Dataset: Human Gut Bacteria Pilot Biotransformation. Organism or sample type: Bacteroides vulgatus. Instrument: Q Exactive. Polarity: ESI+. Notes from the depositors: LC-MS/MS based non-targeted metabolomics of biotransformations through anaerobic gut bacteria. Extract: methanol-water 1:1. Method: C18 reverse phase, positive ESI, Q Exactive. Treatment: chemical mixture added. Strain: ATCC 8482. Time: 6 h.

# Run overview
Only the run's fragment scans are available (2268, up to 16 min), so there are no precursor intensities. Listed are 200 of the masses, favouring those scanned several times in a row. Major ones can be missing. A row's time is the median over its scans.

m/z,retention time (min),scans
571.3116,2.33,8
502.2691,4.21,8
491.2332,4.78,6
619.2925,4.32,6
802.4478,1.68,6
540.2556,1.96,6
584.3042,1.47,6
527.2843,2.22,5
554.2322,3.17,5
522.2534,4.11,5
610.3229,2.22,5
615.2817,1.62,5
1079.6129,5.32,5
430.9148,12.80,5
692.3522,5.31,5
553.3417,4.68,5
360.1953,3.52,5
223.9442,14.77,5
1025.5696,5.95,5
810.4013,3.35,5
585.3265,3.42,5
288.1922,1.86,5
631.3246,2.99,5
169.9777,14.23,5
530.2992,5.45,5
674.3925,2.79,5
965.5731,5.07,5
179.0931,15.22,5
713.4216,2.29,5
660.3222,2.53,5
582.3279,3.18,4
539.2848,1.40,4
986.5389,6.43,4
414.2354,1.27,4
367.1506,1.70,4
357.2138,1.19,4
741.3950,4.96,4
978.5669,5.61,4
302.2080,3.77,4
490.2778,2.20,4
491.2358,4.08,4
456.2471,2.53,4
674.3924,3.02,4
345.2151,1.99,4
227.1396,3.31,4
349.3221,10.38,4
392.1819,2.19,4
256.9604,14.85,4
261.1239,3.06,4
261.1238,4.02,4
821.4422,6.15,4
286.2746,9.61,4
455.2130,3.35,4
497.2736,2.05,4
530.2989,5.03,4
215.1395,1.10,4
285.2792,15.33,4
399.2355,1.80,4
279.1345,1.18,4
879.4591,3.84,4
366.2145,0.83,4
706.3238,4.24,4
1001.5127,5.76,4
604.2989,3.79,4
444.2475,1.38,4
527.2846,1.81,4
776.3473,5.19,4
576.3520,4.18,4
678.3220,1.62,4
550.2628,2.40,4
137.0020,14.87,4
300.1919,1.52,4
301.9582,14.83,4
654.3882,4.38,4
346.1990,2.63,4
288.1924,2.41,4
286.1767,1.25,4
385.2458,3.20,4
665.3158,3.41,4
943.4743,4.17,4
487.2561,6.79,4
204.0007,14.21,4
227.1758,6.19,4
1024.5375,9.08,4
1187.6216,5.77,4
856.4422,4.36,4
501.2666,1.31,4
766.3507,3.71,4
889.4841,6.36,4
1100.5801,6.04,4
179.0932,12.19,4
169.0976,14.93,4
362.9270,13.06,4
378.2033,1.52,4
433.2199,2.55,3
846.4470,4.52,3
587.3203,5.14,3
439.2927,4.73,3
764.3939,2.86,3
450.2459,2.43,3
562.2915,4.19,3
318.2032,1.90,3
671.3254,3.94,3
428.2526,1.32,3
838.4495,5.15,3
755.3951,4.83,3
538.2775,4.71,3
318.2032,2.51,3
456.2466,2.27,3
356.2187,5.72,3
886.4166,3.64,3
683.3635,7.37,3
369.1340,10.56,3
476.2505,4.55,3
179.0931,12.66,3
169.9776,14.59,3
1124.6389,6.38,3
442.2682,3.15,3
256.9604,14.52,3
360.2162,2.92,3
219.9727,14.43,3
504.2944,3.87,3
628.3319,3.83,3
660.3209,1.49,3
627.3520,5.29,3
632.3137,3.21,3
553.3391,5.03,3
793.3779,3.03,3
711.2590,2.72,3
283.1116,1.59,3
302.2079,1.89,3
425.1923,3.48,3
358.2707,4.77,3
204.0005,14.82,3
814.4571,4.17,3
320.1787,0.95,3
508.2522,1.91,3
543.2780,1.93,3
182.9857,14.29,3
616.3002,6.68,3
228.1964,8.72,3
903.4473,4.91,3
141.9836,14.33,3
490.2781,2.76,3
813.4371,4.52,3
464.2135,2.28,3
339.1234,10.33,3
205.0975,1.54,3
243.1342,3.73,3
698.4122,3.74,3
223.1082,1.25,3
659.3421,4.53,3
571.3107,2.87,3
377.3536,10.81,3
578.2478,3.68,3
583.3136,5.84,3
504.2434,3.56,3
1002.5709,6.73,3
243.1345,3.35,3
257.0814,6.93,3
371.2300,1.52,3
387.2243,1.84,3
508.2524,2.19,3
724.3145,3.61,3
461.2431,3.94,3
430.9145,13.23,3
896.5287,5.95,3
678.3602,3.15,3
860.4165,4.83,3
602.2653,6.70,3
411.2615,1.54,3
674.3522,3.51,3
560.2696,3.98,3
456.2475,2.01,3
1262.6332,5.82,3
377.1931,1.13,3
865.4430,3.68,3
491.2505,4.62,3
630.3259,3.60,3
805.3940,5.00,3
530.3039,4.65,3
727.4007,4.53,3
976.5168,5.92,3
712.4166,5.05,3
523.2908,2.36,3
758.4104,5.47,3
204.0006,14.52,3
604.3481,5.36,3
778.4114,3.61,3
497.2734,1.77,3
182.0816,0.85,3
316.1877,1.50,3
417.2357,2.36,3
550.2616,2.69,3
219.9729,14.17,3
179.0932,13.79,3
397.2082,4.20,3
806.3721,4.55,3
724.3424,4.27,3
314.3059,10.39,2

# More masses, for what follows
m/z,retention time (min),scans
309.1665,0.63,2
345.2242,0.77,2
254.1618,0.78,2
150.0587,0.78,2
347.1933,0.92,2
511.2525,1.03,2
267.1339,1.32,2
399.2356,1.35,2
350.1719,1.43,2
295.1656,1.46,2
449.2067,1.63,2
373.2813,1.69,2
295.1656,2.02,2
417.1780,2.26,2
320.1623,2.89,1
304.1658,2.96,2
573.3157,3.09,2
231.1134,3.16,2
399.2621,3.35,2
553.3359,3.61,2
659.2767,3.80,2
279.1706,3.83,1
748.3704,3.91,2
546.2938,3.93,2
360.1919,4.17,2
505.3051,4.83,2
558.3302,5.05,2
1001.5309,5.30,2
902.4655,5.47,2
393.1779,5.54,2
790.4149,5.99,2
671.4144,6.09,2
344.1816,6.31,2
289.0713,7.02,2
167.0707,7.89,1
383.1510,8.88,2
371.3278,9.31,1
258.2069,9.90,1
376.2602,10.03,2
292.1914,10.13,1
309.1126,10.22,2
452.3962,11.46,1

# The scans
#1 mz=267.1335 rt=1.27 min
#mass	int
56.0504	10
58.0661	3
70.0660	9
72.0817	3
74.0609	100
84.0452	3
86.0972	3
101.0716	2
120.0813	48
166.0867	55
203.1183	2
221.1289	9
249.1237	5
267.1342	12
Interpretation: H-Thr-Phe-OH, C13H18N2O4, [M+H]+, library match (level 2). SMILES CC(O)C(N)C(=O)NC(Cc1ccccc1)C(=O)O. (Carboxylic acids and derivatives).
Peak assignments: 56.0504 C3H6N+; 58.0661 C3H8N+; 70.0660 C4H8N+; 72.0817 C4H10N+; 74.0609 C3H8NO+; 84.0452 C4H6NO+; 86.0972 C5H12N+; 101.0716 C4H9N2O+; 120.0813 C8H10N+ phenylalanine immonium; 166.0867 C9H12NO2+ (piece *NC(Cc1ccccc1)C(=O)O); 203.1183 C12H15N2O+; 221.1289 C12H17N2O2+; 249.1237 C13H17N2O3+; 267.1342 C13H19N2O4+ (precursor)

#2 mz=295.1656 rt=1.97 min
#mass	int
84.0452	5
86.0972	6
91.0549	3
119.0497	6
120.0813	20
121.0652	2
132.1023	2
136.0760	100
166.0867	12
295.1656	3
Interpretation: Neutral formula C15H22N2O4 ([M+H]+); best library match H-Tyr-Leu-OH, SMILES CC(C)CC(NC(=O)C(N)Cc1ccc(O)cc1)C(=O)O. Isomers are not excluded. (Organic acids and derivatives / Carboxylic acids and derivatives).
Peak assignments: 84.0452 C4H6NO+; 86.0972 C5H12N+; 91.0549 C7H7+; 119.0497 C8H7O+; 120.0813 C8H10N+; 121.0652 C8H9O+; 132.1023 C6H14NO2+; 136.0760 C8H10NO+; 166.0867 C9H12NO2+; 295.1656 C15H23N2O4+ (precursor)

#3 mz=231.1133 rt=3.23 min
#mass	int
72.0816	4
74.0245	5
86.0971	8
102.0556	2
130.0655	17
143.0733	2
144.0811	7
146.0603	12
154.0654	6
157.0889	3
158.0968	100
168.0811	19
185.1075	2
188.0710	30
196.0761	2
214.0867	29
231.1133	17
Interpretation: C13H14N2O2, seen as [M+H]+. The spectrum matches Tetrahydroharman-3-carboxylic acid, CC1NC(C(=O)O)Cc2c1[nH]c1ccccc21 (MSI level 2). Belongs to Alkaloids and derivatives / Harmala alkaloids.
Peak assignments: 74.0245 C2H4NO2+; 102.0556 C4H8NO2+; 130.0655 C9H8N+ indolylmethyl (quinolinium); 144.0811 C10H10N+; 146.0603 C9H8NO+; 154.0654 C11H8N+; 158.0968 C11H12N+; 168.0811 C12H10N+; 185.1075 C12H13N2+; 188.0710 C11H10NO2+; 196.0761 C13H10NO+; 214.0867 C13H12NO2+; 231.1133 C13H15N2O2+ (precursor)

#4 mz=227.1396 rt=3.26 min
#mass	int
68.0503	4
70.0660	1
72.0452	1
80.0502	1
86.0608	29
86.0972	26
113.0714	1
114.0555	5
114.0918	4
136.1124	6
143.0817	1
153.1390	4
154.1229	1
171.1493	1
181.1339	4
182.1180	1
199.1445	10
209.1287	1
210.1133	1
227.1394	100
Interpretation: C11H18N2O3, seen as [M+H]+. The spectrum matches cyclo(L-Leu-L-4-Hyp), CC(C)CC1NC(=O)C2CC(O)CN2C1=O (MSI level 2). Isomers are not excluded. Class: Organic acids and derivatives > Carboxylic acids and derivatives.
Peak assignments: 68.0503 C4H6N+; 72.0452 C3H6NO+; 80.0502 C5H6N+; 86.0608 C4H8NO+; 86.0972 C5H12N+; 114.0555 C5H8NO2+; 114.0918 C6H12NO+; 136.1124 C9H14N+; 143.0817 C6H11N2O2+; 153.1390 C9H17N2+; 154.1229 C9H16NO+; 171.1493 C9H19N2O+; 181.1339 C10H17N2O+; 182.1180 C10H16NO2+; 199.1445 C10H19N2O2+; 210.1133 C11H16NO3+; 227.1394 C11H19N2O3+ (precursor)

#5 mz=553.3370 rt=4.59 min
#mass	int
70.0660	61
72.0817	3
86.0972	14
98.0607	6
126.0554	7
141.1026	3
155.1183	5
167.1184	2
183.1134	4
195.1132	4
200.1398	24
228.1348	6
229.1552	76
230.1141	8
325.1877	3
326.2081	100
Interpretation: [M+H]+ of C26H44N6O7; a weak lead is CCC(C)C(NC(=O)C(N)CC(N)=O)C(=O)N1CCCC1C(=O)N1CCCC1C(=O)NC(CC(C)C)C(=O)O or something close to it. Estimated probability 0.52. Likely class: Polypeptides. This scan alone may not settle the call.
Ranked candidates for C26H44N6O7 [M+H]+: CCC(C)C(NC(=O)C(N)CC(N)=O)C(=O)N1CCCC1C(=O)N1CCCC1C(=O)NC(CC(C)C)C(=O)O (28%); CCC(C)C(NC(=O)C1CCCN1C(=O)C1CCCN1C(=O)C(NC(=O)C(N)CC(N)=O)C(C)CC)C(=O)O (in silico) (8%); none of these (64%)
Peak assignments: 70.0660 C4H8N+; 86.0972 C5H12N+; 98.0607 C5H8NO+; 126.0554 C6H8NO2+; 155.1183 C8H15N2O+; 195.1132 C10H15N2O2+; 200.1398 C9H18N3O2+; 228.1348 C10H18N3O3+; 229.1552 C11H21N2O3+; 230.1141 C9H16N3O4+; 326.2081 C16H28N3O4+

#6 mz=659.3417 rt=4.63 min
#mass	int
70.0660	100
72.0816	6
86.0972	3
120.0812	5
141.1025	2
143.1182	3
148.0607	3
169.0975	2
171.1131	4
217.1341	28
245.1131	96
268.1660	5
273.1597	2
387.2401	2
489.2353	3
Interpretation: [M+H]+ of C32H46N6O9; probably CC(NC(=O)C(N)C(C)C)C(=O)N1CCCC1C(=O)NC(Cc1ccccc1)C(=O)N1CCCC1C(=O)NC(CCC(=O)O)C(=O)O or a near isomer. Estimated probability 0.74. Likely class: Carboxylic acids and derivatives.
Peak assignments: 70.0660 C4H8N+; 72.0816 C4H10N+; 120.0812 C8H10N+; 171.1131 C8H15N2O2+; 217.1341 C13H17N2O+; 268.1660 C13H22N3O3+

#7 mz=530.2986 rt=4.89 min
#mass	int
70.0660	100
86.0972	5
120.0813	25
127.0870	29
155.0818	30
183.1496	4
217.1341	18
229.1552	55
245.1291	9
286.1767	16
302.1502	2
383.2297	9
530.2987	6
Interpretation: [M+H]+ of C27H39N5O6; a weak lead is CCC(C)C(NC(=O)C1CCCN1C(=O)CNC(=O)C1CCCN1C(=O)C(N)Cc1ccccc1)C(=O)O or something close to it. Estimated probability 0.53. Likely class: Polypeptides.
Ranked candidates for C27H39N5O6 [M+H]+: CCC(C)C(NC(=O)C1CCCN1C(=O)CNC(=O)C1CCCN1C(=O)C(N)Cc1ccccc1)C(=O)O (40%); CC(C)CC(NC(=O)C1CCCN1C(=O)CNC(=O)C1CCCN1C(=O)C(N)Cc1ccccc1)C(=O)O (in silico) (4%); none of these (56%)
Peak assignments: 70.0660 C4H8N+; 86.0972 C5H12N+; 120.0813 C8H10N+; 127.0870 C6H11N2O+; 155.0818 C7H11N2O2+; 183.1496 C10H19N2O+; 217.1341 C13H17N2O+; 229.1552 C11H21N2O3+; 245.1291 C14H17N2O2+; 286.1767 C13H24N3O4+; 383.2297 C18H31N4O5+; 530.2987 C27H40N5O6+ (precursor)

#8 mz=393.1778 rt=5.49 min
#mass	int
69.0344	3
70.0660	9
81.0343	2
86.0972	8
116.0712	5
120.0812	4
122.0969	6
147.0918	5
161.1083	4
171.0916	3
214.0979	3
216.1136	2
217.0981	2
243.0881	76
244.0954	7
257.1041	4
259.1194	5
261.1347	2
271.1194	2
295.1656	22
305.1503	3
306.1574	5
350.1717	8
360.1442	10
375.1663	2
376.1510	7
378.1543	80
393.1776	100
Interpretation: Likely Cc1cc2c(cc1C)N(CC(O)C(O)C(O)CO)c1[nH]c(=O)[nH]c(=O)c1N2C (C18H24N4O6, [M+H]+). Estimated probability 0.72.
Ranked candidates for C18H24N4O6 [M+H]+: Cc1cc2c(cc1C)N(CC(O)C(O)C(O)CO)c1[nH]c(=O)[nH]c(=O)c1N2C (72%); none of these (28%)
Peak assignments: 70.0660 C4H8N+; 86.0972 C5H12N+; 116.0712 C5H10NO2+; 120.0812 C8H10N+; 122.0969 C8H12N+; 147.0918 C9H11N2+; 161.1083 C10H13N2+; 171.0916 C11H11N2+; 257.1041 C13H13N4O2+ (piece *N1c2cc(C)c(C)cc2N(C)c2c1[nH]c(=O)[nH]c2=O); 295.1656 C15H23N2O4+; 350.1717 C17H24N3O5+; 360.1442 C17H20N4O5+•; 376.1510 C18H22N3O6+; 378.1543 C17H22N4O6+•; 393.1776 C18H25N4O6+ (precursor)

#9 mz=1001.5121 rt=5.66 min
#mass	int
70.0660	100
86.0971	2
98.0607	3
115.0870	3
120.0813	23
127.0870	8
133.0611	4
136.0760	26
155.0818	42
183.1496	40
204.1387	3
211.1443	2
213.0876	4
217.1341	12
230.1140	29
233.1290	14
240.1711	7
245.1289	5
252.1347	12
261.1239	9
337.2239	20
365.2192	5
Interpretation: [M+H]+ of C50H68N10O12; a weak lead is CCC(C)C(NC(=O)C1CCCN1C(=O)CNC(=O)C1CCCN1C(=O)C(Cc1ccccc1)NC(=O)C1CCCN1C(=O)C(N)Cc1ccc(O)cc1)C(=O)N1CCCC1C(=O)NC(CC(N)=O)C(=O)O or something close to it. Estimated probability 0.51.
Ranked candidates for C50H68N10O12 [M+H]+: CCC(C)C(NC(=O)C1CCCN1C(=O)CNC(=O)C1CCCN1C(=O)C(Cc1ccccc1)NC(=O)C1CCCN1C(=O)C(N)Cc1ccc(O)cc1)C(=O)N1CCCC1C(=O)NC(CC(N)=O)C(=O)O (41%); none of these (59%)
Peak assignments: 70.0660 C4H8N+; 120.0813 C8H10N+; 127.0870 C6H11N2O+; 136.0760 C8H10NO+; 155.0818 C7H11N2O2+; 183.1496 C10H19N2O+; 213.0876 C9H13N2O4+; 217.1341 C13H17N2O+; 230.1140 C9H16N3O4+; 233.1290 C13H17N2O2+; 240.1711 C12H22N3O2+; 245.1289 C14H17N2O2+; 252.1347 C12H18N3O3+; 261.1239 C14H17N2O3+

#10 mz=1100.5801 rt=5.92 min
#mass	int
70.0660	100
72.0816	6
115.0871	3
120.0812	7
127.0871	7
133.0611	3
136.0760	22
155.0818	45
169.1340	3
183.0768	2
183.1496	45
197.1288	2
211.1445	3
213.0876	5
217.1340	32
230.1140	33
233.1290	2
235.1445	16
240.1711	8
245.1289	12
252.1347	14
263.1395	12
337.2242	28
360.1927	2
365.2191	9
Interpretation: [M+H]+ of C55H77N11O13; a weak lead is CCC(C)C(NC(=O)C1CCCN1C(=O)CNC(=O)C1CCCN1C(=O)C(Cc1ccccc1)NC(=O)C1CCCN1C(=O)C(Cc1ccc(O)cc1)NC(=O)C(N)C(C)C)C(=O)N1CCCC1C(=O)NC(CC(N)=O)C(=O)O or something close to it. Estimated probability 0.56. Likely class: Carboxylic acids and derivatives.
Peak assignments: 70.0660 C4H8N+; 72.0816 C4H10N+; 120.0812 C8H10N+; 127.0871 C6H11N2O+; 136.0760 C8H10NO+; 155.0818 C7H11N2O2+; 183.1496 C10H19N2O+; 213.0876 C9H13N2O4+; 217.1340 C13H17N2O+; 230.1140 C9H16N3O4+; 235.1445 C13H19N2O2+; 240.1711 C12H22N3O2+; 245.1289 C14H17N2O2+; 252.1347 C12H18N3O3+; 263.1395 C14H19N2O3+

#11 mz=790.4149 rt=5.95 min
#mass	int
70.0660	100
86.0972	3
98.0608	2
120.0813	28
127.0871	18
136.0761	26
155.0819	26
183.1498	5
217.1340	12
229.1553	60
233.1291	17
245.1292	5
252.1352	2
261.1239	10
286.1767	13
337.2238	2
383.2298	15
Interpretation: [M+H]+ of C41H55N7O9; a weak lead is CCC(C)C(NC(=O)C1CCCN1C(=O)CNC(=O)C1CCCN1C(=O)C(Cc1ccccc1)NC(=O)C1CCCN1C(=O)C(N)Cc1ccc(O)cc1)C(=O)O or something close to it. Estimated probability 0.70.
Peak assignments: 70.0660 C4H8N+; 120.0813 C8H10N+; 127.0871 C6H11N2O+; 136.0761 C8H10NO+; 155.0819 C7H11N2O2+; 183.1498 C10H19N2O+; 217.1340 C13H17N2O+; 229.1553 C11H21N2O3+; 233.1291 C13H17N2O2+; 245.1292 C14H17N2O2+; 261.1239 C14H17N2O3+; 286.1767 C13H24N3O4+

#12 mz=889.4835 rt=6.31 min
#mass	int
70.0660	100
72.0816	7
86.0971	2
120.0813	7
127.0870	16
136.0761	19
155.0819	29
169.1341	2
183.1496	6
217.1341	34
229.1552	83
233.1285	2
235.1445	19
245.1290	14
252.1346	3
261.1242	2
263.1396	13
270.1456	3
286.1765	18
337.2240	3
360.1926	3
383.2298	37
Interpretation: [M+H]+ of C46H64N8O10; a weak lead is CCC(C)C(NC(=O)C1CCCN1C(=O)CNC(=O)C1CCCN1C(=O)C(Cc1ccccc1)NC(=O)C1CCCN1C(=O)C(Cc1ccc(O)cc1)NC(=O)C(N)C(C)C)C(=O)O or something close to it. Estimated probability 0.52. Likely class: Carboxylic acids and derivatives.
Ranked candidates for C46H64N8O10 [M+H]+: CCC(C)C(NC(=O)C1CCCN1C(=O)CNC(=O)C1CCCN1C(=O)C(Cc1ccccc1)NC(=O)C1CCCN1C(=O)C(Cc1ccc(O)cc1)NC(=O)C(N)C(C)C)C(=O)O (23%); CCC(C)C(NC(=O)C1CCCN1C(=O)CNC(=O)C1CCCN1C(=O)C(Cc1ccccc1)NC(=O)C1CCCN1C(=O)C(NC(=O)C(N)Cc1ccc(O)cc1)C(C)C)C(=O)O (in silico) (3%); none of these (74%)
Peak assignments: 70.0660 C4H8N+; 72.0816 C4H10N+; 120.0813 C8H10N+; 127.0870 C6H11N2O+; 136.0761 C8H10NO+; 155.0819 C7H11N2O2+; 183.1496 C10H19N2O+; 217.1341 C13H17N2O+; 229.1552 C11H21N2O3+; 235.1445 C13H19N2O2+; 245.1290 C14H17N2O2+; 263.1396 C14H19N2O3+; 286.1765 C13H24N3O4+

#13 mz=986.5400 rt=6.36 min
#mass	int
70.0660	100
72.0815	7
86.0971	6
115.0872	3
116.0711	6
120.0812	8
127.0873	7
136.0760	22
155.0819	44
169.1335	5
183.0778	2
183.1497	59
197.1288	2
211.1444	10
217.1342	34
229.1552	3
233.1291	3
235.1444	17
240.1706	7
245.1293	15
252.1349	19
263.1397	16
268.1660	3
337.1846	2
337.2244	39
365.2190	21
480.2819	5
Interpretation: [M+H]+ of C51H71N9O11; a weak lead is CCC(C)C(NC(=O)C1CCCN1C(=O)CNC(=O)C1CCCN1C(=O)C(Cc1ccccc1)NC(=O)C1CCCN1C(=O)C(Cc1ccc(O)cc1)NC(=O)C(N)C(C)C)C(=O)N1CCCC1C(=O)O or something close to it. Estimated probability 0.52.
Ranked candidates for C51H71N9O11 [M+H]+: CCC(C)C(NC(=O)C1CCCN1C(=O)CNC(=O)C1CCCN1C(=O)C(Cc1ccccc1)NC(=O)C1CCCN1C(=O)C(Cc1ccc(O)cc1)NC(=O)C(N)C(C)C)C(=O)N1CCCC1C(=O)O (35%); none of these (65%)
Peak assignments: 70.0660 C4H8N+; 72.0815 C4H10N+; 86.0971 C5H12N+; 116.0711 C5H10NO2+; 120.0812 C8H10N+; 127.0873 C6H11N2O+; 136.0760 C8H10NO+; 155.0819 C7H11N2O2+; 169.1335 C9H17N2O+; 183.1497 C10H19N2O+; 211.1444 C11H19N2O2+; 217.1342 C13H17N2O+; 235.1444 C13H19N2O2+; 240.1706 C12H22N3O2+; 245.1293 C14H17N2O2+; 252.1349 C12H18N3O3+; 263.1397 C14H19N2O3+

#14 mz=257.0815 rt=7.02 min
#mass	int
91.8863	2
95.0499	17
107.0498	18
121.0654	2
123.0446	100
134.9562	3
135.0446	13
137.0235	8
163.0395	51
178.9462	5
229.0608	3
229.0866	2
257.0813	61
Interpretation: Level 2: Dihydrodaidzein | C15H12O4 | [M+H]+ | O=C1c2ccc(O)cc2OCC1c1ccc(O)cc1. Belongs to Phenylpropanoids and polyketides / Isoflavonoids.
Peak assignments: 95.0499 C6H7O+ (piece *c1ccc(O)cc1); 107.0498 C7H7O+; 121.0654 C8H9O+; 123.0446 C7H7O2+; 135.0446 C8H7O2+; 137.0235 C7H5O3+; 163.0395 C9H7O3+ (piece *C1COc2cc(O)ccc2C1=O); 229.0866 C14H13O3+; 257.0813 C15H13O4+ (precursor)

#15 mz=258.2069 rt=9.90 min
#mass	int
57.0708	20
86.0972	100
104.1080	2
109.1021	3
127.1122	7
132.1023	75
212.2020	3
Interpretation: Leu-C8:0, C14H27NO3, [M+H]+, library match (level 2). SMILES CCCCCCCC(=O)NC(CC(C)C)C(=O)O A positional isomer or stereoisomer could give the same spectrum.
Peak assignments: 57.0708 C4H9+; 86.0972 C5H12N+; 109.1021 C8H13+; 127.1122 C8H15O+; 132.1023 C6H14NO2+; 212.2020 C13H26NO+

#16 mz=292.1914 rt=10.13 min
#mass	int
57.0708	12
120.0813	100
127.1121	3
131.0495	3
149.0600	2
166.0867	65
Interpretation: Level 2: Phe-C8:0 | C17H25NO3 | [M+H]+ | CCCCCCCC(=O)NC(Cc1ccccc1)C(=O)O.
Peak assignments: 57.0708 C4H9+ (piece *CCCC); 120.0813 C8H10N+ phenylalanine immonium; 127.1121 C8H15O+ (piece *C(=O)CCCCCCC); 131.0495 C9H7O+; 149.0600 C9H9O2+ (piece *C(Cc1ccccc1)C(=O)O); 166.0867 C9H12NO2+ (piece *NC(Cc1ccccc1)C(=O)O)

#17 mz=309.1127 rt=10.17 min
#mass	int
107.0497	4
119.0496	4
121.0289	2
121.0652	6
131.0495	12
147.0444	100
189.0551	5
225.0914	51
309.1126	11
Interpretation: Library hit: Bisdemethoxycurcumin; C19H16O4; [M+H]+; O=C(C=Cc1ccc(O)cc1)CC(=O)C=Cc1ccc(O)cc1. Alternative with the same formula: 5-hydroxy-1,7-bis(4-hydroxyphenyl)hepta-1,4,6-trien-3-one (O=C(C=Cc1ccc(O)cc1)C=C(O)C=Cc1ccc(O)cc1). Class: Phenylpropanoids and polyketides / Diarylheptanoids.
Peak assignments: 107.0497 C7H7O+; 119.0496 C8H7O+; 121.0289 C7H5O2+; 121.0652 C8H9O+; 131.0495 C9H7O+; 147.0444 C9H7O2+; 189.0551 C11H9O3+; 225.0914 C15H13O2+; 309.1126 C19H17O4+ (precursor)

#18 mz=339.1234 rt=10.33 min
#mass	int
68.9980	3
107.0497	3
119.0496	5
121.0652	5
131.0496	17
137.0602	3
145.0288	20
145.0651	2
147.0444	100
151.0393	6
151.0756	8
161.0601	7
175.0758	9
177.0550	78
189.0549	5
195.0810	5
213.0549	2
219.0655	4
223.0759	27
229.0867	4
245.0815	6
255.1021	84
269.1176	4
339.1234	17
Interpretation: C20H18O5, seen as [M+H]+. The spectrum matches Demethoxycurcumin, COc1cc(C=CC(=O)CC(=O)C=Cc2ccc(O)cc2)ccc1O (MSI level 2). Class: Diarylheptanoids.
Peak assignments: 68.9980 C3HO2+; 107.0497 C7H7O+; 119.0496 C8H7O+ (piece *C=Cc1ccc(O)cc1); 121.0652 C8H9O+ (piece *C=Cc1ccc(O)cc1); 131.0496 C9H7O+; 137.0602 C8H9O2+; 145.0288 C9H5O2+; 145.0651 C10H9O+; 147.0444 C9H7O2+ coumaroyl acylium; 151.0393 C8H7O3+; 151.0756 C9H11O2+; 161.0601 C10H9O2+ (piece *CC(=O)C=Cc1ccc(O)cc1); 175.0758 C11H11O2+; 177.0550 C10H9O3+ feruloyl acylium; 189.0549 C11H9O3+; 195.0810 C14H11O+; 213.0549 C13H9O3+; 219.0655 C12H11O4+ (piece *C(=O)CC(=O)C=Cc1ccc(O)c(OC)c1); 223.0759 C15H11O2+; 229.0867 C14H13O3+; 255.1021 C16H15O3+; 269.1176 C17H17O3+; 339.1234 C20H19O5+ (precursor)

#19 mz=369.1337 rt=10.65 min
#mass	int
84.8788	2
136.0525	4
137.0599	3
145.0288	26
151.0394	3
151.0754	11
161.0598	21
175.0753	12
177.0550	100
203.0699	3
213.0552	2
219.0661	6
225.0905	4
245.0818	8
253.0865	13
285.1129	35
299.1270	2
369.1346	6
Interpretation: curcumin, C21H20O6, [M+H]+, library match (level 2). SMILES COc1cc(C=CC(=O)CC(=O)C=Cc2ccc(O)c(OC)c2)ccc1O Ambiguous: COc1cc(C=CC(=O)C=C(O)C=Cc2ccc(O)c(OC)c2)ccc1O fits too. (Phenylpropanoids and polyketides / Diarylheptanoids).
Peak assignments: 137.0599 C8H9O2+; 145.0288 C9H5O2+; 151.0394 C8H7O3+; 151.0754 C9H11O2+; 161.0598 C10H9O2+; 175.0753 C11H11O2+; 177.0550 C10H9O3+; 213.0552 C13H9O3+; 219.0661 C12H11O4+; 245.0818 C14H13O4+; 253.0865 C16H13O3+; 285.1129 C17H17O4+; 369.1346 C21H21O6+ (precursor)

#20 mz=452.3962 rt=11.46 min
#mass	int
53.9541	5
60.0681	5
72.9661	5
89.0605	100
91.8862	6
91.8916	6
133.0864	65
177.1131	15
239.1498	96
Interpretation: [M+NH4]+ of C24H50O6; probably CCCCCCCCCCCCCCOCCOCCOCCOCCOCCO or a near isomer. Estimated probability 0.74. Likely class: Organooxygen compounds.
Peak assignments: 239.1498 C10H23O6+

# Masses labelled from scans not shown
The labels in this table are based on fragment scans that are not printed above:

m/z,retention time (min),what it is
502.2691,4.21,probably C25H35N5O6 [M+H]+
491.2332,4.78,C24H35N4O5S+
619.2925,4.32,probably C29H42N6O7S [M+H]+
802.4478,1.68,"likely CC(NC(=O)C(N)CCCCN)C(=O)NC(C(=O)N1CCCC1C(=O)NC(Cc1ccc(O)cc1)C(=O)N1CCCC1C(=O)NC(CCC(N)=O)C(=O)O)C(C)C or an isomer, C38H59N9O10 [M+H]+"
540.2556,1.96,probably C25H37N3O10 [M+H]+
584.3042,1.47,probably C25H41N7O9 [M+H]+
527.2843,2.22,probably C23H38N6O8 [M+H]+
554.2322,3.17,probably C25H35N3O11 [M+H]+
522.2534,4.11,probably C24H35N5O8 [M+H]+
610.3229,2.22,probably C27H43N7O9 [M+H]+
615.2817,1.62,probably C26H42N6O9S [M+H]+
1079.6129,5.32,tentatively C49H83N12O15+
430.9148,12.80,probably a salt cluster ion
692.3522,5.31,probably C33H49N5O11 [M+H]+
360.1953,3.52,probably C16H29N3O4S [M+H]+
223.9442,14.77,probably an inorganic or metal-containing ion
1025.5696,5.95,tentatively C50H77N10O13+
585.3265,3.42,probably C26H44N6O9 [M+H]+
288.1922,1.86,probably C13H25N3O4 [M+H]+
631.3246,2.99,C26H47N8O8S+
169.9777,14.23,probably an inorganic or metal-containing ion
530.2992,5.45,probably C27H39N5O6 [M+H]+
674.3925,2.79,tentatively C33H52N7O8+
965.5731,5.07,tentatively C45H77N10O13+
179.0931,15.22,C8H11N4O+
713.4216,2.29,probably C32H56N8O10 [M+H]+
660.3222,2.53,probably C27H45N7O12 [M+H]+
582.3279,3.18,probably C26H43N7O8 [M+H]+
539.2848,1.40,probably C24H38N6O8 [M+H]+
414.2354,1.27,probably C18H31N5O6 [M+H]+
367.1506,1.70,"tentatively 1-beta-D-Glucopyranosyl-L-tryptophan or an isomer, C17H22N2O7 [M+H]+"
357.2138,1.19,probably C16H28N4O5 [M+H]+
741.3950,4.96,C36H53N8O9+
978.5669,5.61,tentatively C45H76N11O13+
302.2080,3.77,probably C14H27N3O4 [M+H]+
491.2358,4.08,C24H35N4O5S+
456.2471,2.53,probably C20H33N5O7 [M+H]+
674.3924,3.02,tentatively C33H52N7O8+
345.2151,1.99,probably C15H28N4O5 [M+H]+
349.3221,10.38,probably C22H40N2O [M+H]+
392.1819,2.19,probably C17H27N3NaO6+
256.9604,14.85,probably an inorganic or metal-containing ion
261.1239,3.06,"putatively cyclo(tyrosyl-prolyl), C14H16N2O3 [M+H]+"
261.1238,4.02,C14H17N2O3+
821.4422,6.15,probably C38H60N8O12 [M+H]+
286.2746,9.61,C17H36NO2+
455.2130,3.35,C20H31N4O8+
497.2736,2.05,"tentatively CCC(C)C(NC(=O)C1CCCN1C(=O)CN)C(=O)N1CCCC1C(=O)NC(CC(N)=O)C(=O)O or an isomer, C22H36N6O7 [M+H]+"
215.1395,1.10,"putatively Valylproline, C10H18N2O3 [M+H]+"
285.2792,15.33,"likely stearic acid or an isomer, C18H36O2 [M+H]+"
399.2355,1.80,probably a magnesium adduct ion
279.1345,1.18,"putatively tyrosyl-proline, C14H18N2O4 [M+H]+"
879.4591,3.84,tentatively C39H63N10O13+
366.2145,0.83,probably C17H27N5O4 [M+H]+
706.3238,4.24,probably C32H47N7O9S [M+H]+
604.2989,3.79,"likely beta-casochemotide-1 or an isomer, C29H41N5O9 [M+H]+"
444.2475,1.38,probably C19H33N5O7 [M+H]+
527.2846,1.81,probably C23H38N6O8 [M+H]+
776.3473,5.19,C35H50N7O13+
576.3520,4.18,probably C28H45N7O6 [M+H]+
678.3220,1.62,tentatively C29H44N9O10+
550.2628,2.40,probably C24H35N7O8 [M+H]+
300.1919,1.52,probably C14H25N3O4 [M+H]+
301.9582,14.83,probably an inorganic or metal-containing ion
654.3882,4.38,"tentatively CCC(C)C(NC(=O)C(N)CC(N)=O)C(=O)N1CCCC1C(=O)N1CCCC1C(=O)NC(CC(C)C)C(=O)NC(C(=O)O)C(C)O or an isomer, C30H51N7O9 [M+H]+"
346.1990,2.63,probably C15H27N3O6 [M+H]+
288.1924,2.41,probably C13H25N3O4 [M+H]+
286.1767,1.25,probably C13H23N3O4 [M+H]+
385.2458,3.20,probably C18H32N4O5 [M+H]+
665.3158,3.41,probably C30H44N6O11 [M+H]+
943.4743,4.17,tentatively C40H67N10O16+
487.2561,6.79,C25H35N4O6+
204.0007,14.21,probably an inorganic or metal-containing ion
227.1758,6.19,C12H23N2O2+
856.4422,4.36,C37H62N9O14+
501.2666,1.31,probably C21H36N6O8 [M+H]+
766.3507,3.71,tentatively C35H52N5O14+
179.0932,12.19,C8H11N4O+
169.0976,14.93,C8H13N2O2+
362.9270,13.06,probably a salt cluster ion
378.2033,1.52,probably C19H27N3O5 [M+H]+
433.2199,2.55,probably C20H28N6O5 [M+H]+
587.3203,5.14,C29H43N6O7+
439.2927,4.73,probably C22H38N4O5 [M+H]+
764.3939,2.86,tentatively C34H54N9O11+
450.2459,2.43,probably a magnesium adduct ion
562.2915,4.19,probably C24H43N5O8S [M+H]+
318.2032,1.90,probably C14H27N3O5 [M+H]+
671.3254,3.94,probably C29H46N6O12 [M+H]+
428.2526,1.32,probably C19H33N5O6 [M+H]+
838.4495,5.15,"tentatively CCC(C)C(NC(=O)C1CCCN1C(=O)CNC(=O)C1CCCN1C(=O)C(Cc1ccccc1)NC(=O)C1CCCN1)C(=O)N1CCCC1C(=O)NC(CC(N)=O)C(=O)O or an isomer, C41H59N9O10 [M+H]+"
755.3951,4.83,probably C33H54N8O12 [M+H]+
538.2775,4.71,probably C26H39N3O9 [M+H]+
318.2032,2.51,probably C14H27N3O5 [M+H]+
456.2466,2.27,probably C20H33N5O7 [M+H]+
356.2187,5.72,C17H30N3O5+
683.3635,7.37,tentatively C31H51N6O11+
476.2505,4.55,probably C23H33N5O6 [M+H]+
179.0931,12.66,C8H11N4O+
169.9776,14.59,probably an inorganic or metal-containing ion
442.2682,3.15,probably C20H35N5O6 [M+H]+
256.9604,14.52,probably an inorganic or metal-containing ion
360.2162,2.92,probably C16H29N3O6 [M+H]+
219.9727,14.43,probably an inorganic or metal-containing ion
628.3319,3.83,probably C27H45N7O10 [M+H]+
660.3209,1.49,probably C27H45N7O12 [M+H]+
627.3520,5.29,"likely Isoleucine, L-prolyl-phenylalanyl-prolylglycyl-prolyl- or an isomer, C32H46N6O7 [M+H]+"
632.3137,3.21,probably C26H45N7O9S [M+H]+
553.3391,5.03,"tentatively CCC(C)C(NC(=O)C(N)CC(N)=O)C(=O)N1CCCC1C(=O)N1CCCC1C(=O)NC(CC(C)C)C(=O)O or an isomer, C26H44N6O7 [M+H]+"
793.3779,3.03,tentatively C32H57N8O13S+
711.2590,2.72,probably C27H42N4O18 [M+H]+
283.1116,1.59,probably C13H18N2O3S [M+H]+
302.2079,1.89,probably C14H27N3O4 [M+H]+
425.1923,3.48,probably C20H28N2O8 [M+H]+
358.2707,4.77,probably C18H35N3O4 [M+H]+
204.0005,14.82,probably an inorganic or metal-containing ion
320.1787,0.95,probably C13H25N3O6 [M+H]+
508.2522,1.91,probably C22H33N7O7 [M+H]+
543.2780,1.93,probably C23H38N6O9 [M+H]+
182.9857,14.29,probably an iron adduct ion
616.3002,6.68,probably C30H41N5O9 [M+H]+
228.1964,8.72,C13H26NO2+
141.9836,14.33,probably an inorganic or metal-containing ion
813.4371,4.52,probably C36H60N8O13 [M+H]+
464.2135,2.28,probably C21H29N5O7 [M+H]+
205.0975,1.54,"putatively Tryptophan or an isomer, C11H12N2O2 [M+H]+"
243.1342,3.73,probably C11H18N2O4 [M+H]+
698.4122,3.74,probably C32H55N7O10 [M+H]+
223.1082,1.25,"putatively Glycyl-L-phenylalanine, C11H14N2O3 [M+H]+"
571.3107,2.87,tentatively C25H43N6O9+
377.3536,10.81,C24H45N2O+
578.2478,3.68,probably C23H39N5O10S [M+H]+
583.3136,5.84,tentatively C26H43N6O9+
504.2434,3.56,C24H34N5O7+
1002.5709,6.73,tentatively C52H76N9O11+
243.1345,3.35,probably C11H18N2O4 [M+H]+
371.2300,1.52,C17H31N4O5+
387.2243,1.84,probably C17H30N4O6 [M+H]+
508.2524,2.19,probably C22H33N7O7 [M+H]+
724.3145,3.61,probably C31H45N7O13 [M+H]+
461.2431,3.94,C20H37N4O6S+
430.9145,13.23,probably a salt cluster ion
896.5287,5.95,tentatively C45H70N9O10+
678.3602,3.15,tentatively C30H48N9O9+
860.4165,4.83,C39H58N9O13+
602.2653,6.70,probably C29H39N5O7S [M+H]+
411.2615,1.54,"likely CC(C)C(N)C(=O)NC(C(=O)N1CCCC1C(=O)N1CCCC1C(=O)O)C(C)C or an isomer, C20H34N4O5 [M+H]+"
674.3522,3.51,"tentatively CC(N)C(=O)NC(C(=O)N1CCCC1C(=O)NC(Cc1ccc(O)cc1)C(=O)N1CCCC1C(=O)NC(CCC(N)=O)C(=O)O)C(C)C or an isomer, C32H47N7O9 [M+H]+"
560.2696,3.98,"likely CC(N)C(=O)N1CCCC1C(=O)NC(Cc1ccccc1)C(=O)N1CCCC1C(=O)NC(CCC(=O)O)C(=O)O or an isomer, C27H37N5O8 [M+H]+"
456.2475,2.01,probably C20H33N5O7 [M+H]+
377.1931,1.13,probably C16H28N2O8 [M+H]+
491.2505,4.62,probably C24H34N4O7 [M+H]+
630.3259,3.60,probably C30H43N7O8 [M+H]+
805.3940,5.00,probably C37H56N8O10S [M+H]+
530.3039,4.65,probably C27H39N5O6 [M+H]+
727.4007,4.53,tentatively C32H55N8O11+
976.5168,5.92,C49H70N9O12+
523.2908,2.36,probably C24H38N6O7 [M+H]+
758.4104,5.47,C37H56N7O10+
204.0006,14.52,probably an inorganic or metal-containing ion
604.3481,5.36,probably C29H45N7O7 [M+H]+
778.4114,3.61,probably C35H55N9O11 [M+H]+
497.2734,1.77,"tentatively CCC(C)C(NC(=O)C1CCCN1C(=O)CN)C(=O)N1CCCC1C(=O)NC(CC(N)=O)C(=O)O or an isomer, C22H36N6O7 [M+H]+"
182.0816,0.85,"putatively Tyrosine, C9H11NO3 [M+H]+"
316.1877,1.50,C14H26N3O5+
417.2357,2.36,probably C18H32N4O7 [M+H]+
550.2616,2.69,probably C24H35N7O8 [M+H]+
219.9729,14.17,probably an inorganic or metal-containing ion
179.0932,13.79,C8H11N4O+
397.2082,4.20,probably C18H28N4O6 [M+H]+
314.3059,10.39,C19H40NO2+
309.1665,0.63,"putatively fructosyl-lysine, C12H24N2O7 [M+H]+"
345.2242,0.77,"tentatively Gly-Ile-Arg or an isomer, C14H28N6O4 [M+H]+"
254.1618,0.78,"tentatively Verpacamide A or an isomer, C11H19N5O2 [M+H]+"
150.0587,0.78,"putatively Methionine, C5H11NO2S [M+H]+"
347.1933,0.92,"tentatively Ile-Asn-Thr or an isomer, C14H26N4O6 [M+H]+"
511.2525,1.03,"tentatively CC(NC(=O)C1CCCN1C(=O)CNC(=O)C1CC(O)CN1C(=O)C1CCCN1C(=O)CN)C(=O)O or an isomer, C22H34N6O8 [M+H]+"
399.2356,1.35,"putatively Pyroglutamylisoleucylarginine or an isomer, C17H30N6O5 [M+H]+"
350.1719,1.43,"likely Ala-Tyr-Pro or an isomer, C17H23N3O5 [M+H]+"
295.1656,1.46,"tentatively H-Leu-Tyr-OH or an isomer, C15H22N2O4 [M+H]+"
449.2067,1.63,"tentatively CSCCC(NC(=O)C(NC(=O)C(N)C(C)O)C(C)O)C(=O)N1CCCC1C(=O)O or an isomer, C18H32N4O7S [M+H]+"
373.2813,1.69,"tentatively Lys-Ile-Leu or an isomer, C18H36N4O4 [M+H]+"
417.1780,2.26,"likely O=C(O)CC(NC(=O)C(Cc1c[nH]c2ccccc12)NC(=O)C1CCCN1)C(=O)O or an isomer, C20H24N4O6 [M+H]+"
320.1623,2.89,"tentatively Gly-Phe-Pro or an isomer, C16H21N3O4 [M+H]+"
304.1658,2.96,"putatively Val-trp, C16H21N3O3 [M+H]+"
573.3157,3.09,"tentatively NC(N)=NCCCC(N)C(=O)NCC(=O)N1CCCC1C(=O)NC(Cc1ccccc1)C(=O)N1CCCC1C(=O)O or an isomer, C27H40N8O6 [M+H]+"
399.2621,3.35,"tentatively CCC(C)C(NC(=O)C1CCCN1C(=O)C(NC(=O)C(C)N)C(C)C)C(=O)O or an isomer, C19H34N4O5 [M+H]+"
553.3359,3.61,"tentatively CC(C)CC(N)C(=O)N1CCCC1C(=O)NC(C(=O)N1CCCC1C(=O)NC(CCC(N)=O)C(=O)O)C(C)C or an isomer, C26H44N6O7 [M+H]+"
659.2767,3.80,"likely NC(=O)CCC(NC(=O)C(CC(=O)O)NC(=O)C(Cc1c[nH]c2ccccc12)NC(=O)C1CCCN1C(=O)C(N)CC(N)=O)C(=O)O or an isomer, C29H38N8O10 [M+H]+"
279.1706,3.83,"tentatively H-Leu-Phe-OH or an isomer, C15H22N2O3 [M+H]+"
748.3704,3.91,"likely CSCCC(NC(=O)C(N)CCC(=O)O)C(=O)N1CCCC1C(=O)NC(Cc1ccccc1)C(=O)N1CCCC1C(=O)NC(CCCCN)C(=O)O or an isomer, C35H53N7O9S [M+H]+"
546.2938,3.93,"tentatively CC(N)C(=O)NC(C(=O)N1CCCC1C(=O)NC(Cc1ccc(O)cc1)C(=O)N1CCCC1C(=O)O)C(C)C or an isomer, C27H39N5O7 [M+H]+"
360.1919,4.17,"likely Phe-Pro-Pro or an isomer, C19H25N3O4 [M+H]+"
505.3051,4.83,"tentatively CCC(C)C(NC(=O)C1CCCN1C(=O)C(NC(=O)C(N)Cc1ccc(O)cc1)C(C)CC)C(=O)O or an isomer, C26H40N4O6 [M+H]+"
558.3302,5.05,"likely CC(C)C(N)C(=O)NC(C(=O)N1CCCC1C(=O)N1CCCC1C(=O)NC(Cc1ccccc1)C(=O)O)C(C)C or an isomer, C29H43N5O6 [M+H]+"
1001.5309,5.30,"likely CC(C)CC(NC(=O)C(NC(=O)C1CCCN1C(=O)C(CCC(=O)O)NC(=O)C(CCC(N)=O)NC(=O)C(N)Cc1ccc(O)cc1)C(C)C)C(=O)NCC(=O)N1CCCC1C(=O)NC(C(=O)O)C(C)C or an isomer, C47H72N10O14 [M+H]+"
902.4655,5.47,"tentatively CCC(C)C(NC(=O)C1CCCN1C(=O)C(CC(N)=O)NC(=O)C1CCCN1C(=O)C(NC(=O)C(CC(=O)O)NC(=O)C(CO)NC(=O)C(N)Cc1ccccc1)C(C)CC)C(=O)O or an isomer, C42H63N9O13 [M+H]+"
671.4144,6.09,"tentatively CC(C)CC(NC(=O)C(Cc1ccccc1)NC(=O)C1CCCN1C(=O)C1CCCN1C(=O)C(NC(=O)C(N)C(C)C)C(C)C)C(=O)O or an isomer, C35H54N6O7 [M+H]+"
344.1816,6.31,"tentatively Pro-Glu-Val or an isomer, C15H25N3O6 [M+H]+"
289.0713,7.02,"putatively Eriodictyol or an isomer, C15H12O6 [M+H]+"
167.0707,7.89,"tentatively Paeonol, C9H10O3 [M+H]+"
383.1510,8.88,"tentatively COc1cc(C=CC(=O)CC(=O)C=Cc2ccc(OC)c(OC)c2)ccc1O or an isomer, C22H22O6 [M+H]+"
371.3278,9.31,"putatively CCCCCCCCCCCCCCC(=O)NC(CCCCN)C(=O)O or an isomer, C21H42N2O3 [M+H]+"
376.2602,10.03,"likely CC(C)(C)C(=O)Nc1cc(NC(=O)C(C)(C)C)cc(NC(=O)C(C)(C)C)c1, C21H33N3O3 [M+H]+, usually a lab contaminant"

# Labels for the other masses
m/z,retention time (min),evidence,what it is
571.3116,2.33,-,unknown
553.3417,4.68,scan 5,"tentatively CCC(C)C(NC(=O)C(N)CC(N)=O)C(=O)N1CCCC1C(=O)N1CCCC1C(=O)NC(CC(C)C)C(=O)O or an isomer, C26H44N6O7 [M+H]+"
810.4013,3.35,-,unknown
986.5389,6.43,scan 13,"tentatively CCC(C)C(NC(=O)C1CCCN1C(=O)CNC(=O)C1CCCN1C(=O)C(Cc1ccccc1)NC(=O)C1CCCN1C(=O)C(Cc1ccc(O)cc1)NC(=O)C(N)C(C)C)C(=O)N1CCCC1C(=O)O or an isomer, C51H71N9O11 [M+H]+"
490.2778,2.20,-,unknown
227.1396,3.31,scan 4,"putatively cyclo(L-Leu-L-4-Hyp) or an isomer, C11H18N2O3 [M+H]+"
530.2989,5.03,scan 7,"tentatively CCC(C)C(NC(=O)C1CCCN1C(=O)CNC(=O)C1CCCN1C(=O)C(N)Cc1ccccc1)C(=O)O or an isomer, C27H39N5O6 [M+H]+"
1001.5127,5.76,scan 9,"tentatively CCC(C)C(NC(=O)C1CCCN1C(=O)CNC(=O)C1CCCN1C(=O)C(Cc1ccccc1)NC(=O)C1CCCN1C(=O)C(N)Cc1ccc(O)cc1)C(=O)N1CCCC1C(=O)NC(CC(N)=O)C(=O)O or an isomer, C50H68N10O12 [M+H]+"
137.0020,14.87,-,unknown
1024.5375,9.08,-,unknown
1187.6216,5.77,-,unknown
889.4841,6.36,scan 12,"tentatively CCC(C)C(NC(=O)C1CCCN1C(=O)CNC(=O)C1CCCN1C(=O)C(Cc1ccccc1)NC(=O)C1CCCN1C(=O)C(Cc1ccc(O)cc1)NC(=O)C(N)C(C)C)C(=O)O or an isomer, C46H64N8O10 [M+H]+"
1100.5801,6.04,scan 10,"tentatively CCC(C)C(NC(=O)C1CCCN1C(=O)CNC(=O)C1CCCN1C(=O)C(Cc1ccccc1)NC(=O)C1CCCN1C(=O)C(Cc1ccc(O)cc1)NC(=O)C(N)C(C)C)C(=O)N1CCCC1C(=O)NC(CC(N)=O)C(=O)O or an isomer, C55H77N11O13 [M+H]+"
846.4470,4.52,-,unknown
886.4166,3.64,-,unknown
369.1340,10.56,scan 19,"putatively curcumin or an isomer, C21H20O6 [M+H]+"
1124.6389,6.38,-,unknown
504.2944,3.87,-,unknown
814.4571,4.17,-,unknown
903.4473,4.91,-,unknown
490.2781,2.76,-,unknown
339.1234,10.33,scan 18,"putatively Demethoxycurcumin, C20H18O5 [M+H]+"
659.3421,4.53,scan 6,"likely CC(NC(=O)C(N)C(C)C)C(=O)N1CCCC1C(=O)NC(Cc1ccccc1)C(=O)N1CCCC1C(=O)NC(CCC(=O)O)C(=O)O or an isomer, C32H46N6O9 [M+H]+"
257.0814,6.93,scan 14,"putatively Dihydrodaidzein, C15H12O4 [M+H]+"
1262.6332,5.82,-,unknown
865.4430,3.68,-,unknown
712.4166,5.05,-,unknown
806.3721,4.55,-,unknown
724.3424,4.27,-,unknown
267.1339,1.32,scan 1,"putatively H-Thr-Phe-OH, C13H18N2O4 [M+H]+"
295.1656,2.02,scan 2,"putatively H-Tyr-Leu-OH or an isomer, C15H22N2O4 [M+H]+"
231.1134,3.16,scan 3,"putatively Tetrahydroharman-3-carboxylic acid, C13H14N2O2 [M+H]+"
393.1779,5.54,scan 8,"likely Cc1cc2c(cc1C)N(CC(O)C(O)C(O)CO)c1[nH]c(=O)[nH]c(=O)c1N2C, C18H24N4O6 [M+H]+"
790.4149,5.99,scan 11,"tentatively CCC(C)C(NC(=O)C1CCCN1C(=O)CNC(=O)C1CCCN1C(=O)C(Cc1ccccc1)NC(=O)C1CCCN1C(=O)C(N)Cc1ccc(O)cc1)C(=O)O or an isomer, C41H55N7O9 [M+H]+"
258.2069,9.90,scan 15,"putatively Leu-C8:0 or an isomer, C14H27NO3 [M+H]+"
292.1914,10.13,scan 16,"putatively Phe-C8:0, C17H25NO3 [M+H]+"
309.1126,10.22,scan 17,"putatively Bisdemethoxycurcumin or an isomer, C19H16O4 [M+H]+"
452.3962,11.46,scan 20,"likely CCCCCCCCCCCCCCOCCOCCOCCOCCOCCO or an isomer, C24H50O6 [M+NH4]+, usually a lab contaminant"

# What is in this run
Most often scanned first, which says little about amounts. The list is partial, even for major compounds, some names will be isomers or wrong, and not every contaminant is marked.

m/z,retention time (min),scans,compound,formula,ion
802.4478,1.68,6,likely CC(NC(=O)C(N)CCCCN)C(=O)NC(C(=O)N1CCCC1C(=O)NC(Cc1ccc(O)cc1)C(=O)N1CCCC1C(=O)NC(CCC(N)=O)C(=O)O)C(C)C or an isomer,C38H59N9O10,[M+H]+
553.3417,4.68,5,tentatively CCC(C)C(NC(=O)C(N)CC(N)=O)C(=O)N1CCCC1C(=O)N1CCCC1C(=O)NC(CC(C)C)C(=O)O or an isomer,C26H44N6O7,[M+H]+
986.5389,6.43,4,tentatively CCC(C)C(NC(=O)C1CCCN1C(=O)CNC(=O)C1CCCN1C(=O)C(Cc1ccccc1)NC(=O)C1CCCN1C(=O)C(Cc1ccc(O)cc1)NC(=O)C(N)C(C)C)C(=O)N1CCCC1C(=O)O or an isomer,C51H71N9O11,[M+H]+
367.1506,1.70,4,tentatively 1-beta-D-Glucopyranosyl-L-tryptophan or an isomer,C17H22N2O7,[M+H]+
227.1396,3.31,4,putatively cyclo(L-Leu-L-4-Hyp) or an isomer,C11H18N2O3,[M+H]+
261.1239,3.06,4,putatively cyclo(tyrosyl-prolyl),C14H16N2O3,[M+H]+
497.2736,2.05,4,tentatively CCC(C)C(NC(=O)C1CCCN1C(=O)CN)C(=O)N1CCCC1C(=O)NC(CC(N)=O)C(=O)O or an isomer,C22H36N6O7,[M+H]+
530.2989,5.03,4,tentatively CCC(C)C(NC(=O)C1CCCN1C(=O)CNC(=O)C1CCCN1C(=O)C(N)Cc1ccccc1)C(=O)O or an isomer,C27H39N5O6,[M+H]+
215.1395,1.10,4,putatively Valylproline,C10H18N2O3,[M+H]+
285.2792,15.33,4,likely stearic acid or an isomer,C18H36O2,[M+H]+
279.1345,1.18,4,putatively tyrosyl-proline,C14H18N2O4,[M+H]+
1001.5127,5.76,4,tentatively CCC(C)C(NC(=O)C1CCCN1C(=O)CNC(=O)C1CCCN1C(=O)C(Cc1ccccc1)NC(=O)C1CCCN1C(=O)C(N)Cc1ccc(O)cc1)C(=O)N1CCCC1C(=O)NC(CC(N)=O)C(=O)O or an isomer,C50H68N10O12,[M+H]+
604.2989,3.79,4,likely beta-casochemotide-1 or an isomer,C29H41N5O9,[M+H]+
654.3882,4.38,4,tentatively CCC(C)C(NC(=O)C(N)CC(N)=O)C(=O)N1CCCC1C(=O)N1CCCC1C(=O)NC(CC(C)C)C(=O)NC(C(=O)O)C(C)O or an isomer,C30H51N7O9,[M+H]+
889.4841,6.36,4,tentatively CCC(C)C(NC(=O)C1CCCN1C(=O)CNC(=O)C1CCCN1C(=O)C(Cc1ccccc1)NC(=O)C1CCCN1C(=O)C(Cc1ccc(O)cc1)NC(=O)C(N)C(C)C)C(=O)O or an isomer,C46H64N8O10,[M+H]+
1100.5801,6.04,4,tentatively CCC(C)C(NC(=O)C1CCCN1C(=O)CNC(=O)C1CCCN1C(=O)C(Cc1ccccc1)NC(=O)C1CCCN1C(=O)C(Cc1ccc(O)cc1)NC(=O)C(N)C(C)C)C(=O)N1CCCC1C(=O)NC(CC(N)=O)C(=O)O or an isomer,C55H77N11O13,[M+H]+
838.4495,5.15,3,tentatively CCC(C)C(NC(=O)C1CCCN1C(=O)CNC(=O)C1CCCN1C(=O)C(Cc1ccccc1)NC(=O)C1CCCN1)C(=O)N1CCCC1C(=O)NC(CC(N)=O)C(=O)O or an isomer,C41H59N9O10,[M+H]+
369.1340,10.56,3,putatively curcumin or an isomer,C21H20O6,[M+H]+
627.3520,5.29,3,"likely Isoleucine, L-prolyl-phenylalanyl-prolylglycyl-prolyl- or an isomer",C32H46N6O7,[M+H]+
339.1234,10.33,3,putatively Demethoxycurcumin,C20H18O5,[M+H]+
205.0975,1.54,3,putatively Tryptophan or an isomer,C11H12N2O2,[M+H]+
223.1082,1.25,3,putatively Glycyl-L-phenylalanine,C11H14N2O3,[M+H]+
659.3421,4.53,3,likely CC(NC(=O)C(N)C(C)C)C(=O)N1CCCC1C(=O)NC(Cc1ccccc1)C(=O)N1CCCC1C(=O)NC(CCC(=O)O)C(=O)O or an isomer,C32H46N6O9,[M+H]+
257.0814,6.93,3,putatively Dihydrodaidzein,C15H12O4,[M+H]+
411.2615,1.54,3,likely CC(C)C(N)C(=O)NC(C(=O)N1CCCC1C(=O)N1CCCC1C(=O)O)C(C)C or an isomer,C20H34N4O5,[M+H]+
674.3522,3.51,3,tentatively CC(N)C(=O)NC(C(=O)N1CCCC1C(=O)NC(Cc1ccc(O)cc1)C(=O)N1CCCC1C(=O)NC(CCC(N)=O)C(=O)O)C(C)C or an isomer,C32H47N7O9,[M+H]+
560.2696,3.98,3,likely CC(N)C(=O)N1CCCC1C(=O)NC(Cc1ccccc1)C(=O)N1CCCC1C(=O)NC(CCC(=O)O)C(=O)O or an isomer,C27H37N5O8,[M+H]+
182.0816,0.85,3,putatively Tyrosine,C9H11NO3,[M+H]+
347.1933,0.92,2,tentatively Ile-Asn-Thr or an isomer,C14H26N4O6,[M+H]+
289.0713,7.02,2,putatively Eriodictyol or an isomer,C15H12O6,[M+H]+
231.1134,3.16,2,putatively Tetrahydroharman-3-carboxylic acid,C13H14N2O2,[M+H]+
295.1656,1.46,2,tentatively H-Leu-Tyr-OH or an isomer,C15H22N2O4,[M+H]+
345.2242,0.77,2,tentatively Gly-Ile-Arg or an isomer,C14H28N6O4,[M+H]+
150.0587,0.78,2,putatively Methionine,C5H11NO2S,[M+H]+
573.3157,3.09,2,tentatively NC(N)=NCCCC(N)C(=O)NCC(=O)N1CCCC1C(=O)NC(Cc1ccccc1)C(=O)N1CCCC1C(=O)O or an isomer,C27H40N8O6,[M+H]+
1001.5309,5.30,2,likely CC(C)CC(NC(=O)C(NC(=O)C1CCCN1C(=O)C(CCC(=O)O)NC(=O)C(CCC(N)=O)NC(=O)C(N)Cc1ccc(O)cc1)C(C)C)C(=O)NCC(=O)N1CCCC1C(=O)NC(C(=O)O)C(C)C or an isomer,C47H72N10O14,[M+H]+
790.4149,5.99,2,tentatively CCC(C)C(NC(=O)C1CCCN1C(=O)CNC(=O)C1CCCN1C(=O)C(Cc1ccccc1)NC(=O)C1CCCN1C(=O)C(N)Cc1ccc(O)cc1)C(=O)O or an isomer,C41H55N7O9,[M+H]+
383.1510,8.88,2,tentatively COc1cc(C=CC(=O)CC(=O)C=Cc2ccc(OC)c(OC)c2)ccc1O or an isomer,C22H22O6,[M+H]+
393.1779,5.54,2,likely Cc1cc2c(cc1C)N(CC(O)C(O)C(O)CO)c1[nH]c(=O)[nH]c(=O)c1N2C,C18H24N4O6,[M+H]+
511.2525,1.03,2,tentatively CC(NC(=O)C1CCCN1C(=O)CNC(=O)C1CC(O)CN1C(=O)C1CCCN1C(=O)CN)C(=O)O or an isomer,C22H34N6O8,[M+H]+
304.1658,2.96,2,putatively Val-trp,C16H21N3O3,[M+H]+
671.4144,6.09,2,tentatively CC(C)CC(NC(=O)C(Cc1ccccc1)NC(=O)C1CCCN1C(=O)C1CCCN1C(=O)C(NC(=O)C(N)C(C)C)C(C)C)C(=O)O or an isomer,C35H54N6O7,[M+H]+
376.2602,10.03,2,"likely CC(C)(C)C(=O)Nc1cc(NC(=O)C(C)(C)C)cc(NC(=O)C(C)(C)C)c1, usually a lab contaminant",C21H33N3O3,[M+H]+
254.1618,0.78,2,tentatively Verpacamide A or an isomer,C11H19N5O2,[M+H]+
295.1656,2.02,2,putatively H-Tyr-Leu-OH or an isomer,C15H22N2O4,[M+H]+
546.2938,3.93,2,tentatively CC(N)C(=O)NC(C(=O)N1CCCC1C(=O)NC(Cc1ccc(O)cc1)C(=O)N1CCCC1C(=O)O)C(C)C or an isomer,C27H39N5O7,[M+H]+
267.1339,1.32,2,putatively H-Thr-Phe-OH,C13H18N2O4,[M+H]+
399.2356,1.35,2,putatively Pyroglutamylisoleucylarginine or an isomer,C17H30N6O5,[M+H]+
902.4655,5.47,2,tentatively CCC(C)C(NC(=O)C1CCCN1C(=O)C(CC(N)=O)NC(=O)C1CCCN1C(=O)C(NC(=O)C(CC(=O)O)NC(=O)C(CO)NC(=O)C(N)Cc1ccccc1)C(C)CC)C(=O)O or an isomer,C42H63N9O13,[M+H]+
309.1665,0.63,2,putatively fructosyl-lysine,C12H24N2O7,[M+H]+
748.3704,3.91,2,likely CSCCC(NC(=O)C(N)CCC(=O)O)C(=O)N1CCCC1C(=O)NC(Cc1ccccc1)C(=O)N1CCCC1C(=O)NC(CCCCN)C(=O)O or an isomer,C35H53N7O9S,[M+H]+
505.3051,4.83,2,tentatively CCC(C)C(NC(=O)C1CCCN1C(=O)C(NC(=O)C(N)Cc1ccc(O)cc1)C(C)CC)C(=O)O or an isomer,C26H40N4O6,[M+H]+
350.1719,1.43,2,likely Ala-Tyr-Pro or an isomer,C17H23N3O5,[M+H]+
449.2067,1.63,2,tentatively CSCCC(NC(=O)C(NC(=O)C(N)C(C)O)C(C)O)C(=O)N1CCCC1C(=O)O or an isomer,C18H32N4O7S,[M+H]+
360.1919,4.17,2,likely Phe-Pro-Pro or an isomer,C19H25N3O4,[M+H]+
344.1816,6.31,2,tentatively Pro-Glu-Val or an isomer,C15H25N3O6,[M+H]+
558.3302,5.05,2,likely CC(C)C(N)C(=O)NC(C(=O)N1CCCC1C(=O)N1CCCC1C(=O)NC(Cc1ccccc1)C(=O)O)C(C)C or an isomer,C29H43N5O6,[M+H]+
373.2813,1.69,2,tentatively Lys-Ile-Leu or an isomer,C18H36N4O4,[M+H]+
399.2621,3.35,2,tentatively CCC(C)C(NC(=O)C1CCCN1C(=O)C(NC(=O)C(C)N)C(C)C)C(=O)O or an isomer,C19H34N4O5,[M+H]+
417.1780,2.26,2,likely O=C(O)CC(NC(=O)C(Cc1c[nH]c2ccccc12)NC(=O)C1CCCN1)C(=O)O or an isomer,C20H24N4O6,[M+H]+
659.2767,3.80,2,likely NC(=O)CCC(NC(=O)C(CC(=O)O)NC(=O)C(Cc1c[nH]c2ccccc12)NC(=O)C1CCCN1C(=O)C(N)CC(N)=O)C(=O)O or an isomer,C29H38N8O10,[M+H]+
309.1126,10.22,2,putatively Bisdemethoxycurcumin or an isomer,C19H16O4,[M+H]+
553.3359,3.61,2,tentatively CC(C)CC(N)C(=O)N1CCCC1C(=O)NC(C(=O)N1CCCC1C(=O)NC(CCC(N)=O)C(=O)O)C(C)C or an isomer,C26H44N6O7,[M+H]+
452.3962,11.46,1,"likely CCCCCCCCCCCCCCOCCOCCOCCOCCOCCO or an isomer, usually a lab contaminant",C24H50O6,[M+NH4]+
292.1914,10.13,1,putatively Phe-C8:0,C17H25NO3,[M+H]+
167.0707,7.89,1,tentatively Paeonol,C9H10O3,[M+H]+
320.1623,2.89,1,tentatively Gly-Phe-Pro or an isomer,C16H21N3O4,[M+H]+
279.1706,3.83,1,tentatively H-Leu-Phe-OH or an isomer,C15H22N2O3,[M+H]+
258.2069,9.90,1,putatively Leu-C8:0 or an isomer,C14H27NO3,[M+H]+
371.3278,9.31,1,putatively CCCCCCCCCCCCCCC(=O)NC(CCCCN)C(=O)O or an isomer,C21H42N2O3,[M+H]+